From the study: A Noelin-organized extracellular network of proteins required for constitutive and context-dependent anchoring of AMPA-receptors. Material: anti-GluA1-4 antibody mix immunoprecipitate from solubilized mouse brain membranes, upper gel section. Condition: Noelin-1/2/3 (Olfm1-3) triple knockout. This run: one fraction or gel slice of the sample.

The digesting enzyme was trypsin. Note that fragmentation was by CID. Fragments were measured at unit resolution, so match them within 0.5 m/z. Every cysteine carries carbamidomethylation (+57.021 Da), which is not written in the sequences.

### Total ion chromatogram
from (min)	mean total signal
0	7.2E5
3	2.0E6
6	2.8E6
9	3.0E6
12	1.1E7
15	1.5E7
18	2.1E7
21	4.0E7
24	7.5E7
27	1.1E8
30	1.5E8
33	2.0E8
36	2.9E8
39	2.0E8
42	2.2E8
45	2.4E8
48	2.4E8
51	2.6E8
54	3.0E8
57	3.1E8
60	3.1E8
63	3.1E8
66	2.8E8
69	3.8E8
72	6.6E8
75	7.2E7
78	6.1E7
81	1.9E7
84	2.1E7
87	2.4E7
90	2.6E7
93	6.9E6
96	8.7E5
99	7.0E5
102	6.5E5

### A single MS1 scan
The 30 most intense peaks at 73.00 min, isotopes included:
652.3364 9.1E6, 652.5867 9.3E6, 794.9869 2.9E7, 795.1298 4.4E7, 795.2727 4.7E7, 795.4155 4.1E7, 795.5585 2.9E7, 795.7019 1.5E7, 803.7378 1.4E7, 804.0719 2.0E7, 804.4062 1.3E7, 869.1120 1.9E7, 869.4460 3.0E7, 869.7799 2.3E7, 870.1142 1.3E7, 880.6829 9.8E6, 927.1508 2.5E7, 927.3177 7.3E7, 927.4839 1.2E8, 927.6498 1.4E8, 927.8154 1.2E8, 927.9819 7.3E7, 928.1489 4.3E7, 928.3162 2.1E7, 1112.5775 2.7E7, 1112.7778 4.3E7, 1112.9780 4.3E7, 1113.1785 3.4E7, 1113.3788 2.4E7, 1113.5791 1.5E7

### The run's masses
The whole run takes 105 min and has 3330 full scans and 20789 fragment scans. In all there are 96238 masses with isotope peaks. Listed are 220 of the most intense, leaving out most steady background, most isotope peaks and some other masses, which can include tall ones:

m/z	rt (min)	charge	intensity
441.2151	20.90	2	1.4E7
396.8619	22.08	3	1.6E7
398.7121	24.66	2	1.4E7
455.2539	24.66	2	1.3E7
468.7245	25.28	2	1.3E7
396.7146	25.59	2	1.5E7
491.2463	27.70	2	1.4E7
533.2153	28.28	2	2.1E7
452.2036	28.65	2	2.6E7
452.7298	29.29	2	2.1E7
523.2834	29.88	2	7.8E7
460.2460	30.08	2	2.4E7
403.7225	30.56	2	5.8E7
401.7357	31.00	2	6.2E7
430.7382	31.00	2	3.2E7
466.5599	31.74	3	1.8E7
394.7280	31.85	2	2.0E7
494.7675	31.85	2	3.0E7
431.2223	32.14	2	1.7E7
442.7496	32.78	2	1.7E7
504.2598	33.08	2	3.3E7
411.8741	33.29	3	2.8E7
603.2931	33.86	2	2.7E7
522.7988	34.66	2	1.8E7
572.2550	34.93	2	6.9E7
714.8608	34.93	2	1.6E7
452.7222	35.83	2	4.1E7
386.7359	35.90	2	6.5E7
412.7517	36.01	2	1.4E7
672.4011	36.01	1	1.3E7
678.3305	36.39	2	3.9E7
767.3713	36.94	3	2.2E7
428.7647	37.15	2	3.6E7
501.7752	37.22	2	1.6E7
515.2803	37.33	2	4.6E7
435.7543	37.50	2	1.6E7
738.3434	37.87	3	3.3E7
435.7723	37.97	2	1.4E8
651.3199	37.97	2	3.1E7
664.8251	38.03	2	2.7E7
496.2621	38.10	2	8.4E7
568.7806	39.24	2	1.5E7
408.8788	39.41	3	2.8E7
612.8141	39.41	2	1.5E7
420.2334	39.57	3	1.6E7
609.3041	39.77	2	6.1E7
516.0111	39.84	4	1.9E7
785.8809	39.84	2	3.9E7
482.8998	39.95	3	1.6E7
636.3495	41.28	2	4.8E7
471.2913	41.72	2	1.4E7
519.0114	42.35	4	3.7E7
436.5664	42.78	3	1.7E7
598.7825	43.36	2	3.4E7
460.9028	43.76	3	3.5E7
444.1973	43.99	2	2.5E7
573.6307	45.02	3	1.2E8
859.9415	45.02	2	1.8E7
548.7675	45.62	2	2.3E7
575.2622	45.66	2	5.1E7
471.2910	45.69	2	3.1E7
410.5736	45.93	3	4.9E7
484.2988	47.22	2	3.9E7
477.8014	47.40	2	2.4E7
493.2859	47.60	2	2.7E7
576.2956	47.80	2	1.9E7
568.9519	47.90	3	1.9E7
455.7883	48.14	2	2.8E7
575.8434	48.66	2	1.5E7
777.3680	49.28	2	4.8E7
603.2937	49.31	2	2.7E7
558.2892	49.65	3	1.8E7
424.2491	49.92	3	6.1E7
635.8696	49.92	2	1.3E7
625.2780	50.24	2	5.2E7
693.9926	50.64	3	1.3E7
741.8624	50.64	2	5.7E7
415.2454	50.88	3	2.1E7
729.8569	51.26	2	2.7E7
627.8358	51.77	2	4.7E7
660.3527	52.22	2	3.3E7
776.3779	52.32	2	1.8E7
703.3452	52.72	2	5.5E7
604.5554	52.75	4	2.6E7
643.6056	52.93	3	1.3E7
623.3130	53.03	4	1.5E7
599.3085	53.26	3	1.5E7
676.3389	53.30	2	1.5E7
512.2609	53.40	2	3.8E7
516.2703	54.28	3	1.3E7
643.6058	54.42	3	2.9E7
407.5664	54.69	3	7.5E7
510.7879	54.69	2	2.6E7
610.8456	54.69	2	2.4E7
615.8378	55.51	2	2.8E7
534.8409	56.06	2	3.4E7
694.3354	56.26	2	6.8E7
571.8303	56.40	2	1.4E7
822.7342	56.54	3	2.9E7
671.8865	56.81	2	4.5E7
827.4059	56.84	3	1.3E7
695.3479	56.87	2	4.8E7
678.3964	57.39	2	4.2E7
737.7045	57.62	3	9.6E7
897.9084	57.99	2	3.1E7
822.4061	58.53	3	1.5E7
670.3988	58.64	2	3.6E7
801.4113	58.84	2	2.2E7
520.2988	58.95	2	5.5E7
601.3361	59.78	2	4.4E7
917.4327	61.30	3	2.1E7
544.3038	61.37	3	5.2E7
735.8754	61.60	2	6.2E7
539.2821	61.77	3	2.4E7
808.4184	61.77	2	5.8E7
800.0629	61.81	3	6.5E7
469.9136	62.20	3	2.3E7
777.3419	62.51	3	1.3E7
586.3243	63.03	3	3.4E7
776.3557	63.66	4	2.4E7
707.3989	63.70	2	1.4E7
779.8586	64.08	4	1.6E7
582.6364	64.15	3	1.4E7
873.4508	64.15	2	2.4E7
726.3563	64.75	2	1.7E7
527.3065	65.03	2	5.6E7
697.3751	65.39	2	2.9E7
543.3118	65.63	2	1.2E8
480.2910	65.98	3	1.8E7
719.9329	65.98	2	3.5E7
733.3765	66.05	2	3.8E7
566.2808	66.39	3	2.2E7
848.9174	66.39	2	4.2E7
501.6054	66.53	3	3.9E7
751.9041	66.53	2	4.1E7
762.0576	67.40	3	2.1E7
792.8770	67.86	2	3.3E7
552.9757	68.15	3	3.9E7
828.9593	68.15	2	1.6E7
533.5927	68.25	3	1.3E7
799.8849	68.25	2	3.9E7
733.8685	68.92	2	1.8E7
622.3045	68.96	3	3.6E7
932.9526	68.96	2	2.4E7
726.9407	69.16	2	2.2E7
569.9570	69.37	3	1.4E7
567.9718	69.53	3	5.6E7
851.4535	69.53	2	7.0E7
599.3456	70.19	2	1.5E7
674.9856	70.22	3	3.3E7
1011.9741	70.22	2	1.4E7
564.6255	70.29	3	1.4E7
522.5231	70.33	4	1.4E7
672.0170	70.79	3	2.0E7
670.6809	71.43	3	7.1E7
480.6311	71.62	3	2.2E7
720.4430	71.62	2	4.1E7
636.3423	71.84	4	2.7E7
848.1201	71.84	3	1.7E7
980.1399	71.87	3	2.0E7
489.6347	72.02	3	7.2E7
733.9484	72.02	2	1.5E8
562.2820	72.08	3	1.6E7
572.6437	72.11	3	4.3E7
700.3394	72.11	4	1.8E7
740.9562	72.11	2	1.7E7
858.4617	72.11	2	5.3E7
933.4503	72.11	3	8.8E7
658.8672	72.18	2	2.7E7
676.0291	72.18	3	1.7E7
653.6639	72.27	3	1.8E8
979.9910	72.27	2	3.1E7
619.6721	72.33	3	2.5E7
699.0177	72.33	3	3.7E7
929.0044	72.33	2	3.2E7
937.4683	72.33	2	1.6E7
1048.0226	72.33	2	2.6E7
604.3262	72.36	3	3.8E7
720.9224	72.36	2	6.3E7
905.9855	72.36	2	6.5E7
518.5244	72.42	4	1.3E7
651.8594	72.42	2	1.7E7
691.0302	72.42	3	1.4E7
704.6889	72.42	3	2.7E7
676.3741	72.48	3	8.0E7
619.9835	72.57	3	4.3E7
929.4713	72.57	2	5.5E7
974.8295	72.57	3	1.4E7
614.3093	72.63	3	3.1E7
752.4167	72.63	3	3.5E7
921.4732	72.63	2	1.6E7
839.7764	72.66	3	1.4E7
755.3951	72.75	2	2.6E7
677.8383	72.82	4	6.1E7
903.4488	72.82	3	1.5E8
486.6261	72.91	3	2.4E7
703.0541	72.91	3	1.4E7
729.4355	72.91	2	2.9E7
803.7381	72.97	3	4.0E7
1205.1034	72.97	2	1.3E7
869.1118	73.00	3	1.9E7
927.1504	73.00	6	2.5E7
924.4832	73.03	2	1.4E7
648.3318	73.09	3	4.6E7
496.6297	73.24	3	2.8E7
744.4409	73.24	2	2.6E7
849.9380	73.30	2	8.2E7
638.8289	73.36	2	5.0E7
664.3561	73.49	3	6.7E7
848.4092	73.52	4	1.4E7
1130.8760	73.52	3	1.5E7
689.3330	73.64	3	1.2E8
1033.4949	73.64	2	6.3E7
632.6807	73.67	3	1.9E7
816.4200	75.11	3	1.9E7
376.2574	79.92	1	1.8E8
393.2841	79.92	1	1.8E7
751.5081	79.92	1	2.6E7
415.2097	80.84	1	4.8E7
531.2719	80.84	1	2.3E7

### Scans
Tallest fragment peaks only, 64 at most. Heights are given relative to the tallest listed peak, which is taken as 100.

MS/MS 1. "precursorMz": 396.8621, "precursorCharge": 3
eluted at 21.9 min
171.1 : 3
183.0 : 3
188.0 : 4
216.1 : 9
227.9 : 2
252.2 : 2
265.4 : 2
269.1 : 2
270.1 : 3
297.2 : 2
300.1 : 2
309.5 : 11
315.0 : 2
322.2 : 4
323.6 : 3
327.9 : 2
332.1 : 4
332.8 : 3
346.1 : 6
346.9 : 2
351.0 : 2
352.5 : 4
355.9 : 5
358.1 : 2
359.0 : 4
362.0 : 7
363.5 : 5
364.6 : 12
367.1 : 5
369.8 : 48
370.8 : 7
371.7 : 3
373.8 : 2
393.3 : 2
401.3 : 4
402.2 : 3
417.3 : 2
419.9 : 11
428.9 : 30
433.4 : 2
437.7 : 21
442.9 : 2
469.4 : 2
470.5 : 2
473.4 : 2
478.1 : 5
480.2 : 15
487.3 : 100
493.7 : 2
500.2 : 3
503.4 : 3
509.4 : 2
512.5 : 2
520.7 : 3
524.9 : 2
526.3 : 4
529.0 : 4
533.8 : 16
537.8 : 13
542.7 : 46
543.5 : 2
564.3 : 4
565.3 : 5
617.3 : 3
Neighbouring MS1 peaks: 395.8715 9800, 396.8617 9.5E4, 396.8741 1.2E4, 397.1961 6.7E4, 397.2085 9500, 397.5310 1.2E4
First choice: NTVQEHSAFR (firm, 99%)
Explained peaks: b2 216.1 | y5++ 309.5 | y2 322.2 | y6-H2O++ 364.6 | y3 393.3 | y7-H2O++ 428.9 | y7++ 437.7 | y4 480.2 | y8++ 487.3 | y9++ 537.8 | y5 617.3

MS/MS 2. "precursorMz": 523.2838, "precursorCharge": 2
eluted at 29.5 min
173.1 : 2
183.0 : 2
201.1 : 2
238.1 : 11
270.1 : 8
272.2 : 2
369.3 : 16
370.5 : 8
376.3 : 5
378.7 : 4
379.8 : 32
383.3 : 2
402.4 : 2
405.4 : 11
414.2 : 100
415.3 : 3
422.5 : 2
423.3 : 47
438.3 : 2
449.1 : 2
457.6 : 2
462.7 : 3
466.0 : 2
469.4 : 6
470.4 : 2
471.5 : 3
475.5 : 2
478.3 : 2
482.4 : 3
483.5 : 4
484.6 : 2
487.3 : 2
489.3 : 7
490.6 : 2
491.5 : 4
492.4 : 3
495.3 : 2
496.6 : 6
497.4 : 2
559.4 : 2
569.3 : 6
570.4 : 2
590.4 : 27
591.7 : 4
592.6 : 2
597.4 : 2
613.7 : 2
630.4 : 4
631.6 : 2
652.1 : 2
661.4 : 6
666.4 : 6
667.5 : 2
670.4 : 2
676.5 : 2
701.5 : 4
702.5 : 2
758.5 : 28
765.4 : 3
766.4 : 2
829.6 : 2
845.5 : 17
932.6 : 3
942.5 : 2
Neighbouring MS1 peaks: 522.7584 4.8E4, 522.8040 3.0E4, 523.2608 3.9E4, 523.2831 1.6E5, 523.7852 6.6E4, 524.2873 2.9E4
First choice: LSSPATLNSR (firm, 99%)
Explained peaks: y3 376.3 | y7++ 379.8 | y8-H2O++ 414.2 | y8++ 423.3 | b5-H2O 438.3 | y4 489.3 | y5 590.4 | y6 661.4 | b7 670.4 | y7 758.5 | y8 845.5 | y9 932.6

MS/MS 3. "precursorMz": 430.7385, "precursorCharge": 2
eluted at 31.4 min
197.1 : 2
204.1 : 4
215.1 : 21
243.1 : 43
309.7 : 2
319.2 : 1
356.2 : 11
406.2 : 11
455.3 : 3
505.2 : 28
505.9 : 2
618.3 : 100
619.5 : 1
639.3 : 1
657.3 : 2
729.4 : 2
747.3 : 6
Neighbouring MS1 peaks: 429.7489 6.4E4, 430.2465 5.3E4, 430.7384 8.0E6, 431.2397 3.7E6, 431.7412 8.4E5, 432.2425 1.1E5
First choice: LEIVSDGK (firm, 99%)
Explained peaks: y2 204.1 | a2 215.1 | b2 243.1 | y6++ 309.7 | y3 319.2 | b3 356.2 | y4 406.2 | b4 455.3 | y5 505.2 | y6 618.3 | y6 iso1 619.5 | b6-H2O 639.3 | b6 657.3 | y7-H2O 729.4 | y7 747.3

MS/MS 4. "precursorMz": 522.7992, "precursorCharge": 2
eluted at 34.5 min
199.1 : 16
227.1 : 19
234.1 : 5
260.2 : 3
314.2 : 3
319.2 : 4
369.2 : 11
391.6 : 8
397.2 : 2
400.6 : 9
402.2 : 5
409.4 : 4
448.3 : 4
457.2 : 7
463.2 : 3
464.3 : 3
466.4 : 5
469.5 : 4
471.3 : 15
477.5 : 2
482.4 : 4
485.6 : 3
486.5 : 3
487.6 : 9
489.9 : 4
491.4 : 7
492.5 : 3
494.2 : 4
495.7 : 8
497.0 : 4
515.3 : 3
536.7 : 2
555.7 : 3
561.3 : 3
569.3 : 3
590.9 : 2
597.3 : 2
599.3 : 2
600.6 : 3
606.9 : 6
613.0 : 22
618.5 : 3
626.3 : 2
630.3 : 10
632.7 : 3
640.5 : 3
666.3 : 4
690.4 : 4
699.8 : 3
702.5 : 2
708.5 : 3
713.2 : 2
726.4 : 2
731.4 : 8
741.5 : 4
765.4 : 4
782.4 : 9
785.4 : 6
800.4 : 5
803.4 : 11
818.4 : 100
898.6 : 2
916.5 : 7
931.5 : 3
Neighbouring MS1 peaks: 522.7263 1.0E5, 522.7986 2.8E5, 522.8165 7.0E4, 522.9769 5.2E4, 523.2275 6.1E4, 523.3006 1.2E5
First choice: LLSTDPVTAK (firm, 99%)
Explained peaks: a2 199.1 | b2 227.1 | b3 314.2 | y3 319.2 | b4-H2O 397.2 | y5 515.3 | y6 630.3 | b7 726.4 | y7 731.4 | y8-H2O 800.4 | y8 818.4 | b9 898.6 | y9 931.5

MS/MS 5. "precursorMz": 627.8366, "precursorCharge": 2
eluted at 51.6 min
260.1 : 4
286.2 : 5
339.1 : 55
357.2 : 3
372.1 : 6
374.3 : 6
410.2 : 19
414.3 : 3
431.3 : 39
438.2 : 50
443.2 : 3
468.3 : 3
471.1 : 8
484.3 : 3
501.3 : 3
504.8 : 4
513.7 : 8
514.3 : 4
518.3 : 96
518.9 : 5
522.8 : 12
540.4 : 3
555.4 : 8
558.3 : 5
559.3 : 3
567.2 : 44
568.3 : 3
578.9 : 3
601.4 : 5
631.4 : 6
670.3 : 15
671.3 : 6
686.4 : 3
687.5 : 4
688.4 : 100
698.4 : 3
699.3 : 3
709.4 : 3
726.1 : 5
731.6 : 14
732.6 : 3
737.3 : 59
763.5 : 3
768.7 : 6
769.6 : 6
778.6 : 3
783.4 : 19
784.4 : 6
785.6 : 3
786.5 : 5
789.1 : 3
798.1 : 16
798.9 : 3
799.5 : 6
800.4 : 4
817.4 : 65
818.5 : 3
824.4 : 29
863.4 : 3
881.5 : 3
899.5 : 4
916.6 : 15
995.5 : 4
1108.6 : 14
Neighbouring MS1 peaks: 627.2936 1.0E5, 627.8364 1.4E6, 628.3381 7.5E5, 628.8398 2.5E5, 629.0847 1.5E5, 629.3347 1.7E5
First choice: (pyro)-QVQVEGLSGNIK (firm, 99%)
Explained peaks: y2 260.1 | b3 339.1 | y3-NH3 357.2 | y3 374.3 | a4 410.2 | y4-NH3 414.3 | y4 431.3 | b4 438.2 | y5-NH3 501.3 | y10-H2O++ 513.7 | y5 518.3 | y10++ 522.8 | b5 567.2 | b5 iso1 568.3 | y6 631.4 | y7-H2O 670.3 | y7 688.4 | a7 709.4 | b7 737.3 | y8-H2O 799.5 | y8 817.4 | y8 iso1 818.5 | b8 824.4 | b9-H2O 863.4 | b9 881.5 | y9-NH3 899.5 | y9 916.6 | b10 995.5 | b11 1108.6

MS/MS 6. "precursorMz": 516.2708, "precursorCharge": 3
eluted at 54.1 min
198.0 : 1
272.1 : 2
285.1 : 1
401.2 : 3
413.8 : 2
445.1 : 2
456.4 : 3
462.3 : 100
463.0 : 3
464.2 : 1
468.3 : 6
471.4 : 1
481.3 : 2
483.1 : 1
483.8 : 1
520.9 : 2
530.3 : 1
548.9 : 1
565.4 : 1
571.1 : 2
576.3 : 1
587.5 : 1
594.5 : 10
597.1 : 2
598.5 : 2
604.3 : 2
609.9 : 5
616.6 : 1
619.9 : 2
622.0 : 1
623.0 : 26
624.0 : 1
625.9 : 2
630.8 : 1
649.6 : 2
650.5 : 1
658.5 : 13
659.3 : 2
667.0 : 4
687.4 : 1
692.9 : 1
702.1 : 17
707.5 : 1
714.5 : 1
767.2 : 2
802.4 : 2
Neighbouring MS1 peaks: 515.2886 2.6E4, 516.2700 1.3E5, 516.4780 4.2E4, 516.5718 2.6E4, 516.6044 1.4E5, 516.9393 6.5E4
First choice: GSSAGFLTLHNAFPK (firm, 99%)
Explained peaks: y4 462.3 | y13+++ 468.3 | y9++ 520.9 | y10++ 594.5 | y11++ 623.0 | y12++ 658.5 | y13++ 702.1

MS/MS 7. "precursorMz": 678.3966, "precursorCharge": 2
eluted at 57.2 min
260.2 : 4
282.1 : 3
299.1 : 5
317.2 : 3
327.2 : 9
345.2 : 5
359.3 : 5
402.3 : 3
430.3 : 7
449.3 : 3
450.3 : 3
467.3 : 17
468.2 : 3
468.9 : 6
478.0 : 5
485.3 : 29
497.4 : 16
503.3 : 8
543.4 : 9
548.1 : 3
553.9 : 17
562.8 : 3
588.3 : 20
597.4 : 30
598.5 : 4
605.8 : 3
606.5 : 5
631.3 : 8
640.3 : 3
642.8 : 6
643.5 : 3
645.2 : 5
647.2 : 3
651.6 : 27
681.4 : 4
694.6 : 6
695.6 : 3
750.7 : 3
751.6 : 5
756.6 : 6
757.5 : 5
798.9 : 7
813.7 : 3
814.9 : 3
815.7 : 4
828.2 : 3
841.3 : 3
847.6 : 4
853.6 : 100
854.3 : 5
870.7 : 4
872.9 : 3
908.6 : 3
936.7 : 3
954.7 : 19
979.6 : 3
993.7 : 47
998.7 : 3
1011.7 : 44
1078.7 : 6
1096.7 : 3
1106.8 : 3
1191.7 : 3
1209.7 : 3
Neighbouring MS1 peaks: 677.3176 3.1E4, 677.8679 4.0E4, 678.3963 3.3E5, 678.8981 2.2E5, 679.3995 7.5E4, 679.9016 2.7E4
First choice: GSSLGTPVNLAVLK (firm, 99%)
Explained peaks: y2 260.2 | a4 317.2 | b4-H2O 327.2 | b4 345.2 | y3 359.3 | b5 402.3 | y4 430.3 | b6-H2O 485.3 | y10-H2O++ 497.4 | b6 503.3 | y5 543.4 | y11-H2O++ 553.9 | y11++ 562.8 | y12-H2O++ 597.4 | b8-H2O 681.4 | y7 756.6 | y8 853.6 | b10-H2O 908.6 | y9-H2O 936.7 | y9 954.7 | b11-H2O 979.6 | y10-H2O 993.7 | y10 1011.7 | b12-H2O 1078.7 | b12 1096.7 | y11-H2O 1106.8 | b13-H2O 1191.7 | b13 1209.7

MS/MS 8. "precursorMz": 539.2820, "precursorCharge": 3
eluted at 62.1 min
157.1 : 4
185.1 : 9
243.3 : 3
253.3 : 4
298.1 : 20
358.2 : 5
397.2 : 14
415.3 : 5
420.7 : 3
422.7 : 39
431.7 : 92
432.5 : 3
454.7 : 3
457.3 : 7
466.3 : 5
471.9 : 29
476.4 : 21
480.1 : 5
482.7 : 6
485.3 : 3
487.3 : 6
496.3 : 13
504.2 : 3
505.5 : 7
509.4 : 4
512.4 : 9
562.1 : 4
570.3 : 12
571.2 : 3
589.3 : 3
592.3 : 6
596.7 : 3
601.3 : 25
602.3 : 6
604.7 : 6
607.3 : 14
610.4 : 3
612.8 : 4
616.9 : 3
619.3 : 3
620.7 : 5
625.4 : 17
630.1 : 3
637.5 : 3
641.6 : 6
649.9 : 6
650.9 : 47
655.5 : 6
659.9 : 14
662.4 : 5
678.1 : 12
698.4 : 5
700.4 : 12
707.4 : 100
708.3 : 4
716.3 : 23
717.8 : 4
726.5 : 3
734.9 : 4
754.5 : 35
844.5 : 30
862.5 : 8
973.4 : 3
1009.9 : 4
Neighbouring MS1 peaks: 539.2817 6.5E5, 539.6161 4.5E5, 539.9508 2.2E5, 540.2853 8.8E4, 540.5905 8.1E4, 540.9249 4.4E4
First choice: AILVDLEPGTMDSVR (firm, 99%)
Explained peaks: b2 185.1 | b3 298.1 | b4 397.2 | y8-H2O++ 422.7 | y8++ 431.7 | b9++ 454.7 | y4 476.4 | y9++ or b10-H2O++ 496.3 | b10++ 505.5 | b5 512.4 | y5-H2O 589.3 | y11-H2O++ 601.3 | y5 607.3 | y11++ 610.4 | b12-H2O++ 619.3 | b6 625.4 | y12-H2O++ 650.9 | y12++ 659.9 | y13-H2O++ 707.4 | y13++ 716.3 | b7 754.5 | y8 862.5 | y9-H2O 973.4

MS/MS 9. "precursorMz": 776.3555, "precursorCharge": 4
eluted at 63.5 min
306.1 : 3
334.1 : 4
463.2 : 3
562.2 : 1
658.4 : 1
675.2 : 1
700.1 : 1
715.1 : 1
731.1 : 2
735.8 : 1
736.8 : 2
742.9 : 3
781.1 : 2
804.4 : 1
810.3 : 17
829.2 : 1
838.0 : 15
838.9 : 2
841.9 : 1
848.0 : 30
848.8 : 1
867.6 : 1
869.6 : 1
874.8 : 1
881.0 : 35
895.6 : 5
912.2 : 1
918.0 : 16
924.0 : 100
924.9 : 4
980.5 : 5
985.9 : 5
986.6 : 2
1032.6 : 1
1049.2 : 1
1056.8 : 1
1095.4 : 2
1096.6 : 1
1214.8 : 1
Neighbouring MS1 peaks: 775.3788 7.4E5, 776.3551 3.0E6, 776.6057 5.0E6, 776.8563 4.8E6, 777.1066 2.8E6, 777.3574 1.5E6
First choice: FWEVISDEHGIDPTGSYHGDSDLQLER (good, 95%); FWEVISDEHGIDPTGTYHGDSDLQLDR (speculative, 5%)
The fragments do not clearly separate these candidates.
Explained peaks under the best match: a2 306.1 | b2 334.1 | b3 463.2 | y20+++ 742.9 | y22+++ 810.3 | y15++ 838.0 | y23+++ 848.0 | y24+++ 881.0 | y16++ 895.6 | y25-H2O+++ 918.0 | y25+++ 924.0 | y18++ 980.5 | y26+++ 985.9

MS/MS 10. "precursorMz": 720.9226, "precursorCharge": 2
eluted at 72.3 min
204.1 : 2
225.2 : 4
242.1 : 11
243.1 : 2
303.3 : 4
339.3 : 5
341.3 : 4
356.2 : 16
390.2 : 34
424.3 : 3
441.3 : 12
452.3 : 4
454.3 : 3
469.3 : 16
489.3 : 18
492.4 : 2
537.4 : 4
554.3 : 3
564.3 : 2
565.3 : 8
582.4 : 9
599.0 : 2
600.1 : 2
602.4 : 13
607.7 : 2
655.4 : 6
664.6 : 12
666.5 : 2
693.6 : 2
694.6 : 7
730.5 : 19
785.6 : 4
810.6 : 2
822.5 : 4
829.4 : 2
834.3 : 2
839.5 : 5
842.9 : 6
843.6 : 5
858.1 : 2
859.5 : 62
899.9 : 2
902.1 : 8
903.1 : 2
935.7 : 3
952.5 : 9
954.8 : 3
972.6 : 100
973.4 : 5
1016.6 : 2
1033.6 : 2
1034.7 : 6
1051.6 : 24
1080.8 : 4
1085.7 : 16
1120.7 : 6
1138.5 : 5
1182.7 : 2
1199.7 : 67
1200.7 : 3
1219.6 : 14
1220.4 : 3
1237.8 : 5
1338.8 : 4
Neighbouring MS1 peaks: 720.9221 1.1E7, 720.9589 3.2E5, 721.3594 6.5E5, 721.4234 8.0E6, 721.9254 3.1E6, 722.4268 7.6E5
First choice: LQNILEQIVSVGK (firm, 99%)
Explained peaks: y2 204.1 | b2-NH3 225.2 | b2 242.1 | y3 303.3 | b3-NH3 339.3 | b3 356.2 | y4 390.2 | a4 441.3 | b4-NH3 452.3 | b4 469.3 | y5 489.3 | a5 554.3 | b5-H2O 564.3 | b5-NH3 565.3 | b5 582.4 | y6 602.4 | y12++ 664.6 | y7 730.5 | b7-NH3 822.5 | b7 839.5 | y8 859.5 | b8 952.5 | y9 972.6 | y9 iso1 973.4 | b9-H2O 1033.6 | b9-NH3 1034.7 | b9 1051.6 | y10 1085.7 | b10-H2O 1120.7 | b10 1138.5 | y11 1199.7 | y11 iso1 1200.7 | b11-H2O 1219.6 | b11 1237.8

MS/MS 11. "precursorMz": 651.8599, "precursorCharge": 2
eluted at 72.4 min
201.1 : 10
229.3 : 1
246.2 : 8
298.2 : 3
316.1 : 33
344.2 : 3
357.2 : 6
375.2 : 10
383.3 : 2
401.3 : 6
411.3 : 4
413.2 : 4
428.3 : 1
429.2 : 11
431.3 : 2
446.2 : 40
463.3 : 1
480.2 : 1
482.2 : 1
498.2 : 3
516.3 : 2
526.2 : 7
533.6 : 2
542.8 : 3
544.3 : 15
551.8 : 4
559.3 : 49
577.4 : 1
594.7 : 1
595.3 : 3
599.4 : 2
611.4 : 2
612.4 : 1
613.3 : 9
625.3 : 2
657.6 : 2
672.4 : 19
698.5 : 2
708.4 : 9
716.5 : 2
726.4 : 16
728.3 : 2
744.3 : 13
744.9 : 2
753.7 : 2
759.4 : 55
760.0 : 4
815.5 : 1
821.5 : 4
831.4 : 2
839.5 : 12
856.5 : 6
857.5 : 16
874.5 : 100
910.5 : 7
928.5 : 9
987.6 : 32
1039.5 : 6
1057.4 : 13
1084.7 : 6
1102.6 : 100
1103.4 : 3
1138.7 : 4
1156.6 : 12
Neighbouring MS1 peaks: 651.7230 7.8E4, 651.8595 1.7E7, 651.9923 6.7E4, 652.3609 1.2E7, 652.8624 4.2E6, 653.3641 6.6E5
First choice: SLDLDSIIAEVK (firm, 99%)
Explained peaks: b2 201.1 | y2 246.2 | b3-H2O 298.2 | b3 316.1 | y3-H2O 357.2 | y3 375.2 | a4 401.3 | b4-H2O 411.3 | b4 429.2 | y4 446.2 | b5-H2O 526.2 | y10-H2O++ 542.8 | b5 544.3 | y10++ 551.8 | y5 559.3 | b6-H2O 613.3 | y6 672.4 | b7-H2O 726.4 | b7 744.3 | y7 759.4 | b8-H2O 839.5 | y8-H2O 856.5 | b8 857.5 | y8 874.5 | b9-H2O 910.5 | b9 928.5 | y9 987.6 | b10-H2O 1039.5 | b10 1057.4 | y10-H2O 1084.7 | y10 1102.6 | b11-H2O 1138.7 | b11 1156.6

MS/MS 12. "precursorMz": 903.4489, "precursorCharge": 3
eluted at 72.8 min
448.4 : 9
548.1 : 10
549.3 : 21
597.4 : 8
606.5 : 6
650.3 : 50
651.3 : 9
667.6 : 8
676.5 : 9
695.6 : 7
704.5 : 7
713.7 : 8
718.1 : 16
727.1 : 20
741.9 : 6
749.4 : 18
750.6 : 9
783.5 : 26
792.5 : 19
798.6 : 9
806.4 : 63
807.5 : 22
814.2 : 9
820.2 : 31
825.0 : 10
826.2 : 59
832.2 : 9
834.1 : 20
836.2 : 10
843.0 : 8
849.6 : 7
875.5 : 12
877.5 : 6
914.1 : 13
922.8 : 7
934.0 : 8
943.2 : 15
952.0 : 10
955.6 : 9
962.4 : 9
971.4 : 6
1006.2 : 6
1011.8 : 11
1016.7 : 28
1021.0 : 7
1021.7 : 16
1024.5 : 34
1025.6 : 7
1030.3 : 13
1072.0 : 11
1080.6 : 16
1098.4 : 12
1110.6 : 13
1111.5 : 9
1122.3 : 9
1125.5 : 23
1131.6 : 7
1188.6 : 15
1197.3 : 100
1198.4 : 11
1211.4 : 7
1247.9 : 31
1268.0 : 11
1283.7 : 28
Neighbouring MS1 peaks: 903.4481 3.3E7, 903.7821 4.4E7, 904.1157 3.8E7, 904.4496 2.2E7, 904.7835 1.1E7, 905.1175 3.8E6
First choice: LTTPTYGDLNHLVSATMSGVTTCLR (firm, 99%)
Explained peaks: y3 448.4 | y4 549.3 | y5 650.3 | y5 iso1 651.3 | b13-H2O++ 704.5 | b13++ 713.7 | y6 749.4 | y6 iso1 750.6 | b15-H2O++ 783.5 | b15++ 792.5 | y7 806.4 | y7 iso1 807.5 | b16-H2O++ 834.1 | b16++ 843.0 | b8 849.6 | y8-H2O 875.5 | b18-H2O++ 943.2 | b18++ 952.0 | b9 962.4 | b19-H2O++ 971.4 | y19++ 1016.7 | b20-H2O++ 1021.0 | y9 1024.5 | y9 iso1 1025.6 | b20++ 1030.3 | b21++ 1080.6 | y10 1125.5 | b22++ 1131.6 | y22++ 1197.3 | b23++ 1211.4 | y23++ 1247.9 | y12 1283.7

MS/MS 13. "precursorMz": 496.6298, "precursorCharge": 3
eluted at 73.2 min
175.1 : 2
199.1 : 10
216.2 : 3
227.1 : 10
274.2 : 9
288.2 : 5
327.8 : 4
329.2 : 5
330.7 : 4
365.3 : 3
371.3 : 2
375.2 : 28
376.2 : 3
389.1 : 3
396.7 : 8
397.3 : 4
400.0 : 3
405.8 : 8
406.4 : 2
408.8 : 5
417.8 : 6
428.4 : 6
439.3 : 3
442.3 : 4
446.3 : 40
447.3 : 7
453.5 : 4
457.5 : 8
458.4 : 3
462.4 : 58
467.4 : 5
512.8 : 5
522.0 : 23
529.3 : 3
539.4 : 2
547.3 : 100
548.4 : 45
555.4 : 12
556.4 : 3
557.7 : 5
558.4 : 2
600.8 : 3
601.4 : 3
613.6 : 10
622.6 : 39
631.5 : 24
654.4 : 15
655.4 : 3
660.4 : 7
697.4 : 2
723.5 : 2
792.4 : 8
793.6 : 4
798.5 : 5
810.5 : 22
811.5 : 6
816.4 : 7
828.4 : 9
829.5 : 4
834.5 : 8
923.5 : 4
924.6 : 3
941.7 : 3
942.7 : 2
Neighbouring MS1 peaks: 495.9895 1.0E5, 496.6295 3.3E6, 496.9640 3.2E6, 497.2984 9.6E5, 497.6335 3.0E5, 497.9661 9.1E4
First choice: LISQIVSSITASLR (firm, 99%)
Explained peaks: y1 175.1 | a2 199.1 | b2 227.1 | y5++ 274.2 | y2 288.2 | b7++ 371.3 | y3 375.2 | y3 iso1 376.2 | b8-H2O++ 405.8 | y8++ 417.8 | b4 442.3 | y4 446.3 | y4 iso1 447.3 | b9-H2O++ 462.4 | y9++ 467.4 | b10++ 522.0 | y5-H2O 529.3 | y5 547.3 | y5 iso1 548.4 | b5 555.4 | b5 iso1 556.4 | y12-H2O++ 622.6 | y12++ 631.5 | b6 654.4 | b6 iso1 655.4 | y6 660.4 | b8-H2O 810.5 | b8 828.4 | b8 iso1 829.5 | y8 834.5 | b9 941.7 | b9 iso1 942.7

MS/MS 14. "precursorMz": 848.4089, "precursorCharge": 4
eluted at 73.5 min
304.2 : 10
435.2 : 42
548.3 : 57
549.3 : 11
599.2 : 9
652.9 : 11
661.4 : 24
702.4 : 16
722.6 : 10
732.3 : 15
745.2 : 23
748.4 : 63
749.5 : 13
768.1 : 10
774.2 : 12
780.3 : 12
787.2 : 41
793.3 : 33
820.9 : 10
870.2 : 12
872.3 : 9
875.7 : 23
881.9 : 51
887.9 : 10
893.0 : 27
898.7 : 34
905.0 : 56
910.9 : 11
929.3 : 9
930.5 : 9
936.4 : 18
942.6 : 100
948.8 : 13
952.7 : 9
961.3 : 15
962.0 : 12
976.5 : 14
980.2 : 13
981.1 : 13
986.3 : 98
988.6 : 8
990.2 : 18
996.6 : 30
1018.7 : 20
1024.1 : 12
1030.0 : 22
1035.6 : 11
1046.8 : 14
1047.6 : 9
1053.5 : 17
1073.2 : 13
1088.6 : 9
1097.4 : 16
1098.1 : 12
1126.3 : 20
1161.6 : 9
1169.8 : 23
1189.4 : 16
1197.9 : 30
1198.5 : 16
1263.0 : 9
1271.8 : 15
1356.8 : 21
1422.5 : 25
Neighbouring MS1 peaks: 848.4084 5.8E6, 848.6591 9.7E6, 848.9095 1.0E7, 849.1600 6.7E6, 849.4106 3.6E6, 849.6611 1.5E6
First choice: LADQCTGLQGFLVFHSFGGGTGSGFTSLLMER (firm, 99%)
Explained peaks: y2 304.2 | y3 435.2 | y4 548.3 | y4 iso1 549.3 | y5 661.4 | y6 748.4 | y6 iso1 749.5 | b16++ 887.9 | b17-H2O++ 952.7 | b17++ 961.3 | y28+++ 988.6 | b18++ 990.2 | y8 996.6 | b19++ 1018.7 | y9 1053.5 | b21-H2O++ 1088.6 | b21++ 1097.4 | b22++ 1126.3 | b23++ 1169.8 | b24++ 1198.5 | b25++ 1271.8 | b27-H2O++ 1356.8

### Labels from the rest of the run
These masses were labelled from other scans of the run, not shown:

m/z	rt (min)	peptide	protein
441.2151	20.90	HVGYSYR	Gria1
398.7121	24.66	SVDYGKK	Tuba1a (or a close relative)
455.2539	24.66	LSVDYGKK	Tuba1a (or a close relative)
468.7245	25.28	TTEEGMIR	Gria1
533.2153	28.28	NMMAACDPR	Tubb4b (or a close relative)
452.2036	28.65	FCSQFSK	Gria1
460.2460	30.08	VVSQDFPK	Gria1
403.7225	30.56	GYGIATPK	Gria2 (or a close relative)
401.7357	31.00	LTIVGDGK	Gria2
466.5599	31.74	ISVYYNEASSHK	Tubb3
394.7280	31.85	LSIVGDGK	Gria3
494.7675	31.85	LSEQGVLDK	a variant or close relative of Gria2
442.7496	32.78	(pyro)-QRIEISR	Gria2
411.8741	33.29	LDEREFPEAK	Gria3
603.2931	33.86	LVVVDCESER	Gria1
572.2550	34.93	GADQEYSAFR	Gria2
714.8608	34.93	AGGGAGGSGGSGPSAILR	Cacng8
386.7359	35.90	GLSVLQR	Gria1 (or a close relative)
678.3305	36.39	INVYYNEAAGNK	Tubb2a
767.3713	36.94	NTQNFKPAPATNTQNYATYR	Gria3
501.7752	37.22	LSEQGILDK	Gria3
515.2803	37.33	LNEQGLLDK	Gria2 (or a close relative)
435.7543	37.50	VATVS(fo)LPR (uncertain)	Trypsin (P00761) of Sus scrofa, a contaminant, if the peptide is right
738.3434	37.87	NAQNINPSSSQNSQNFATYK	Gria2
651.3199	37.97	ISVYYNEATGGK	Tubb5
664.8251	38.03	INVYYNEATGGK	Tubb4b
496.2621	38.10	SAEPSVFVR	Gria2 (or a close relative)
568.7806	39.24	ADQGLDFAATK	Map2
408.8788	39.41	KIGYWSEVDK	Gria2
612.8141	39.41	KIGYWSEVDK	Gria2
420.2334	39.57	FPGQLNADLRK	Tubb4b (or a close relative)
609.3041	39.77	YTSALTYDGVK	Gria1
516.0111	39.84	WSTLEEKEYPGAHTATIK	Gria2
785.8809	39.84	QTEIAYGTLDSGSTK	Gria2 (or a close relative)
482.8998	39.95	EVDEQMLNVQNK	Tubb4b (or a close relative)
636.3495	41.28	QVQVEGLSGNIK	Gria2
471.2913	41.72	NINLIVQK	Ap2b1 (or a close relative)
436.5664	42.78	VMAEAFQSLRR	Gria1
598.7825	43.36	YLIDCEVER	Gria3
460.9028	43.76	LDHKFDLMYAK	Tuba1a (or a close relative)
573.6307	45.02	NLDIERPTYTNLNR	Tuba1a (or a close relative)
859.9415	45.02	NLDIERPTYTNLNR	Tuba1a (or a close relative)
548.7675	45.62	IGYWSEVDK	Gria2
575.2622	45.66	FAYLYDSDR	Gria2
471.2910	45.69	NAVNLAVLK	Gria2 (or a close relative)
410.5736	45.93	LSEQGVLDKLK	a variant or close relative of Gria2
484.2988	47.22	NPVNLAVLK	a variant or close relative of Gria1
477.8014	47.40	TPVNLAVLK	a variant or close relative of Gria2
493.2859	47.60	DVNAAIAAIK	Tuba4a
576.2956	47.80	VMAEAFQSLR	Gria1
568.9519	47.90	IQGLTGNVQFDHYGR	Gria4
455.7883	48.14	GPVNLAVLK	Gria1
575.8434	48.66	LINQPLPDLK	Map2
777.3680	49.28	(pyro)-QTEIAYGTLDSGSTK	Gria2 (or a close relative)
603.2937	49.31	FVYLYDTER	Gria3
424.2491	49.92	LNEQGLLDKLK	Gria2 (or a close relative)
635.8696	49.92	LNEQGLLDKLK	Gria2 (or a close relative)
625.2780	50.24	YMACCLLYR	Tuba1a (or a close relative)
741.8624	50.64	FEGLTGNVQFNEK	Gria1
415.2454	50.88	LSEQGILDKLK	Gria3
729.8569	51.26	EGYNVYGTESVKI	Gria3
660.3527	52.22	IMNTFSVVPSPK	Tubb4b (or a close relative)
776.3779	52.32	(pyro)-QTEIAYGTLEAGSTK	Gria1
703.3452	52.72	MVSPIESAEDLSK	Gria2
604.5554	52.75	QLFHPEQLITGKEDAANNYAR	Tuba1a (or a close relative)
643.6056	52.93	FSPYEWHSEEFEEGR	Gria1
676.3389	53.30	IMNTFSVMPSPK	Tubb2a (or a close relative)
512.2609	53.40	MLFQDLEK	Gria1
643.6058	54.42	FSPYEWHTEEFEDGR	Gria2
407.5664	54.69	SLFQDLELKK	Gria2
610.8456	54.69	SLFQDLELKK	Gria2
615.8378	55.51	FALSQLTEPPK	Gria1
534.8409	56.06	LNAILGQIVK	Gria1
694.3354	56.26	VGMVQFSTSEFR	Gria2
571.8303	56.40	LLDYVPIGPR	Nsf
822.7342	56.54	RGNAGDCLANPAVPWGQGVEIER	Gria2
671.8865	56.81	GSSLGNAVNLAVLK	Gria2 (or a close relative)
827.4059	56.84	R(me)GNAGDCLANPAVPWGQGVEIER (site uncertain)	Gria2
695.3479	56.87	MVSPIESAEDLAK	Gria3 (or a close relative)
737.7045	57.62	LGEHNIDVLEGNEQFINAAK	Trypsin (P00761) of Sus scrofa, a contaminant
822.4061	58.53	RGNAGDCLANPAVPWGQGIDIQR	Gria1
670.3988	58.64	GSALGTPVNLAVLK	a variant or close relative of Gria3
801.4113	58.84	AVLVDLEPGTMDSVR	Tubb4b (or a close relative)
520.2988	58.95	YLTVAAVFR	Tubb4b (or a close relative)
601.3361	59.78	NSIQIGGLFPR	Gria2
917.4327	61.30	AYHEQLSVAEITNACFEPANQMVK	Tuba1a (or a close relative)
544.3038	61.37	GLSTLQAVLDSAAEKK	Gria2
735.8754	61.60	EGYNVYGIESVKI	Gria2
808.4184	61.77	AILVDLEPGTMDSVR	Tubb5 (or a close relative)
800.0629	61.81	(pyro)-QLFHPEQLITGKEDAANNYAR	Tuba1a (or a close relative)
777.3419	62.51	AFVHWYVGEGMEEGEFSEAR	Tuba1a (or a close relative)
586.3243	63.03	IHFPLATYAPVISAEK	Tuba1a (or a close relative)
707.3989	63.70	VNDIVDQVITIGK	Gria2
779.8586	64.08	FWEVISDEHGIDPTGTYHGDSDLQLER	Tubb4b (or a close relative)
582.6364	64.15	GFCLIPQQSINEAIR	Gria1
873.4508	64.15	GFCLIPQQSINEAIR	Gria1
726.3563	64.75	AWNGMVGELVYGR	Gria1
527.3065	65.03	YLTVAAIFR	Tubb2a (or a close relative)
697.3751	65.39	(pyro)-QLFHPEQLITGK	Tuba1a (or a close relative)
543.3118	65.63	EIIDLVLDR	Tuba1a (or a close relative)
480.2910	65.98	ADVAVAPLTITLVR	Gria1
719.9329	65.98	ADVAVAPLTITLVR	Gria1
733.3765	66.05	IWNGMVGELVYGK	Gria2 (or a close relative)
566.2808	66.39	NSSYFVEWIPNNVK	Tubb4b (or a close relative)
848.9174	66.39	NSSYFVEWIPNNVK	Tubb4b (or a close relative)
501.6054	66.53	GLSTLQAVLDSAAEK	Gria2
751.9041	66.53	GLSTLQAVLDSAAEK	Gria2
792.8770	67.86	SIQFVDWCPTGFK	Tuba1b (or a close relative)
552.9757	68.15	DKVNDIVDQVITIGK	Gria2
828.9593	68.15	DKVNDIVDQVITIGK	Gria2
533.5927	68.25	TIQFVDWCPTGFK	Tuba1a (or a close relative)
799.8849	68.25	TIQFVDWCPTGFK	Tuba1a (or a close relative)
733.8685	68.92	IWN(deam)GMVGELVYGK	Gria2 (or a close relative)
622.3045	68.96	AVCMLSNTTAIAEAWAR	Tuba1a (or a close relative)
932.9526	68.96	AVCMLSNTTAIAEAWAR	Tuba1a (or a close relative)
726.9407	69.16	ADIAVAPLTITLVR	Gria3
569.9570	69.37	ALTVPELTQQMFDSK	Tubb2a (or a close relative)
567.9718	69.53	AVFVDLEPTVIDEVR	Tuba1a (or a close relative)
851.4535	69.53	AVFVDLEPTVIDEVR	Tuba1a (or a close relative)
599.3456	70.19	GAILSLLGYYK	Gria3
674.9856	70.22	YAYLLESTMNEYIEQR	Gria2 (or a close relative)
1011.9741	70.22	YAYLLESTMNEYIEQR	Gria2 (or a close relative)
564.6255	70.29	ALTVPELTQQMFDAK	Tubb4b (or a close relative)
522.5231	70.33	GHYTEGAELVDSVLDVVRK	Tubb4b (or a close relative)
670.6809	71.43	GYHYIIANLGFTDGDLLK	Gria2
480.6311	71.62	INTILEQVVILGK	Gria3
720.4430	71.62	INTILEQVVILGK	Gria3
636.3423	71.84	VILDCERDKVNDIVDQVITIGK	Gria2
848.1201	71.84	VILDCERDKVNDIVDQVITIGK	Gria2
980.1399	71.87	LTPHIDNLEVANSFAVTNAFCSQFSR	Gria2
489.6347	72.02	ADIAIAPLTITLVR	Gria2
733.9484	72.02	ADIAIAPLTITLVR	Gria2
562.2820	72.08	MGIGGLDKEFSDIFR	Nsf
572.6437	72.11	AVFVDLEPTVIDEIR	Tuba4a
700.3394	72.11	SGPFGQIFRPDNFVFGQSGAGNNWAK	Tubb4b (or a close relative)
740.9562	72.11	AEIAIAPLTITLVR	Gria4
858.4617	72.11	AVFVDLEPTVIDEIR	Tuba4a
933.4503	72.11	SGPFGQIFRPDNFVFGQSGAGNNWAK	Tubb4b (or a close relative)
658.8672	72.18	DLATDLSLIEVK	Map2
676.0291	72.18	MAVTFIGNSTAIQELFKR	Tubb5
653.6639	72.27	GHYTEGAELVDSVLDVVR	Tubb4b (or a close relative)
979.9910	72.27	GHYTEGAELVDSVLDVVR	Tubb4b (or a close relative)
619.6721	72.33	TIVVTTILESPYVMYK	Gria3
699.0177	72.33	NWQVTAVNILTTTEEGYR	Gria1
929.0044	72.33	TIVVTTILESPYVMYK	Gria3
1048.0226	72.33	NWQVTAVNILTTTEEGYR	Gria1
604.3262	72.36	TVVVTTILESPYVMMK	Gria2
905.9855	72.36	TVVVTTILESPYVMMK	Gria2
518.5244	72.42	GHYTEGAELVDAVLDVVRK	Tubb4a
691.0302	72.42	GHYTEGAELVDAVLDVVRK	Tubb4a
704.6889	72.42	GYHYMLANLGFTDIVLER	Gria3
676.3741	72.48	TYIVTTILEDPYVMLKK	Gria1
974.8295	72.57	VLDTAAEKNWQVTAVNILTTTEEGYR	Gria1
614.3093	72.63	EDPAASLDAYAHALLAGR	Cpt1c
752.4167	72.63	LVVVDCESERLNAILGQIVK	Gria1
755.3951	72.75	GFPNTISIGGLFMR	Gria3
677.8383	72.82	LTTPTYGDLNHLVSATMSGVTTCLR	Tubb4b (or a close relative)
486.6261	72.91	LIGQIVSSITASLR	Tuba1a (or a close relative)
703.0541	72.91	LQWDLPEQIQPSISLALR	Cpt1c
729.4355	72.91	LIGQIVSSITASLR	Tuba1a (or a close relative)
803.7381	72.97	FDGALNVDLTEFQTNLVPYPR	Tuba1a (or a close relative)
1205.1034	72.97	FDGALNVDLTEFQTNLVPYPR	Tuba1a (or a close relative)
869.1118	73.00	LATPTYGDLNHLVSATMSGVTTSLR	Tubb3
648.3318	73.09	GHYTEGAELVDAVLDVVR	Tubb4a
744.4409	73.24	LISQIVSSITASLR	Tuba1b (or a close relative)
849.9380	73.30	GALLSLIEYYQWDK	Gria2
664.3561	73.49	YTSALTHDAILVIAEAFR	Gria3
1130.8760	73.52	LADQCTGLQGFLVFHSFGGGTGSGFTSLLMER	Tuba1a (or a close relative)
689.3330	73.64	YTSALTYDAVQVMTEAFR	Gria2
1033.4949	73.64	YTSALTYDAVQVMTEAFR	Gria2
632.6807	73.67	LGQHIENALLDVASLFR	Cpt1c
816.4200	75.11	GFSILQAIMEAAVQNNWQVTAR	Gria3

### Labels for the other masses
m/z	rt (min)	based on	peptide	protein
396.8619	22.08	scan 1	NTVQEHSAFR	Gria3
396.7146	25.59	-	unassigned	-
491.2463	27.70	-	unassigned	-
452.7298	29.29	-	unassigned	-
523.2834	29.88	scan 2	LSSPATLNSR	Trypsin (P00761) of Sus scrofa, a contaminant
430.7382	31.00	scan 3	LEIVSDGK	Gria1
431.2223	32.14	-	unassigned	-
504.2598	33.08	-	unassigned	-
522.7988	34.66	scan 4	LLSTDPVTAK	Ap2b1
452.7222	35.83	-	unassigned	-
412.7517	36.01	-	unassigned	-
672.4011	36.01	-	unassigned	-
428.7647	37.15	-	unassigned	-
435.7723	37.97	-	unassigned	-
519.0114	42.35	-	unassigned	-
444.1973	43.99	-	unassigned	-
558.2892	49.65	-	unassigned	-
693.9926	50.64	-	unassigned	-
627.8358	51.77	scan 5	(pyro)-QVQVEGLSGNIK	Gria2
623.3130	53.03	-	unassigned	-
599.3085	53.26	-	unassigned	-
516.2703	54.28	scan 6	GSSAGFLTLHNAFPK	Cacng8
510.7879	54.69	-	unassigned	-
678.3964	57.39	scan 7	GSSLGTPVNLAVLK	Gria2
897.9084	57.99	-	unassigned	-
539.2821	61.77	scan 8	AILVDLEPGTMDSVR	Tubb5 (or a close relative)
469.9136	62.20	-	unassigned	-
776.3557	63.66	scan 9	FWEVISDEHGIDPTGSYHGDSDLQLER	Tubb2a (or a close relative)
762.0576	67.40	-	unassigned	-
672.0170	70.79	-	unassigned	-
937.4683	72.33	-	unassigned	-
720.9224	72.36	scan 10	LQNILEQIVSVGK	Gria4
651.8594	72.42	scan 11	SLDLDSIIAEVK	KRT1 of Homo sapiens (or a close relative), a contaminant
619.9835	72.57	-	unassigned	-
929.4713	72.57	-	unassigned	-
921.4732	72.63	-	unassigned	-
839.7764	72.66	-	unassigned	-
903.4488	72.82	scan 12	LTTPTYGDLNHLVSATMSGVTTCLR	Tubb4b (or a close relative)
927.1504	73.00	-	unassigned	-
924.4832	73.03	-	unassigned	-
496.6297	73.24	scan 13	LISQIVSSITASLR	Tuba1b (or a close relative)
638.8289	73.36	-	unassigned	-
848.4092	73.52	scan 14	LADQCTGLQGFLVFHSFGGGTGSGFTSLLMER	Tuba1a (or a close relative)
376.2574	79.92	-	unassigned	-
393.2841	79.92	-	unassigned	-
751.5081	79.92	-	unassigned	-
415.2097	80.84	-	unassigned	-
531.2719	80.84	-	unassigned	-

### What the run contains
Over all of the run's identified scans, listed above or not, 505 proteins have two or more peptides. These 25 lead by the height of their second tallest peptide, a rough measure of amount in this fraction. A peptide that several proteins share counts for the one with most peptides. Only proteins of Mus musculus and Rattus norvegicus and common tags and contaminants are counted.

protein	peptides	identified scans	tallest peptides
Tubulin beta-4B chain (Tubb4b, P68372)	48	433	1.8E8 1.5E8 8.2E7
Glutamate receptor 2 (Gria2, P23819)	136	740	1.5E8 1.2E8 8.4E7
Tubulin alpha-1A chain (Tuba1a, P68369) (or a close relative)	72	443	1.2E8 1.2E8 1.2E8
Trypsin (P00761, Sus scrofa), a common contaminant	19	111	1.8E8 9.6E7 7.8E7
Glutamate receptor 1 (Gria1, P23818)	67	237	8.0E7 6.5E7 6.1E7
Glutamate receptor 3 (Gria3, Q9Z2W9)	67	271	6.7E7 4.8E7 4.1E7
Tubulin beta-2A chain (Tubb2a, Q7TMM9)	13	95	5.6E7 3.9E7 2.4E7
Tubulin beta-5 chain (Tubb5, P99024)	6	31	5.8E7 3.1E7 1.7E7
Tubulin alpha-4A chain (Tuba4a, P68368)	8	17	5.3E7 2.9E7 2.7E7
Tubulin alpha-1B chain (Tuba1b, P05213) (or a close relative)	3	24	3.3E7 2.8E7 3.7E6
Glutamate receptor 4 (Gria4, Q9Z2W8)	41	87	6.3E7 1.9E7 1.7E7
Palmitoyl thioesterase CPT1C (Cpt1c, Q8BGD5)	36	76	3.1E7 1.9E7 1.4E7
Tubulin beta-3 chain (Tubb3, Q9ERD7)	18	53	2.3E7 1.9E7 1.8E7
Microtubule-associated protein 2 (Map2, P20357)	126	259	2.7E7 1.5E7 1.5E7
AP-2 complex subunit beta (Ap2b1, Q9DBG3)	69	143	1.8E7 1.4E7 1.2E7
Vesicle-fusing ATPase (Nsf, P46460)	62	127	1.6E7 1.4E7 1.4E7
Tubulin beta-4A chain (Tubb4a, Q9D6F9)	7	21	4.6E7 1.4E7 1.1E7
Voltage-dependent calcium channel gamma-8 subunit (Cacng8, Q8VHW2)	14	61	1.6E7 1.3E7 1.0E7
AP-2 complex subunit alpha-1 (Ap2a1, P17426)	66	123	1.3E7 1.2E7 1.1E7
Spectrin alpha chain, non-erythrocytic 1 (Sptan1, P16546)	154	208	9.4E6 9.3E6 5.6E6
2-oxoglutarate dehydrogenase complex component E1 (Ogdh, Q60597)	69	115	1.2E7 8.6E6 6.1E6
ATP synthase F(1) complex subunit alpha, mitochondrial (Atp5f1a, Q03265)	28	49	1.1E7 8.5E6 8.0E6
Heat shock cognate 71 kDa protein (Hspa8, P63017)	29	54	7.8E6 7.8E6 7.6E6
Solute carrier family 12 member 5 (Slc12a5, Q91V14)	35	49	9.6E6 7.8E6 3.8E6
AP-2 complex subunit alpha-2 (Ap2a2, P17427)	41	80	9.1E6 7.4E6 7.3E6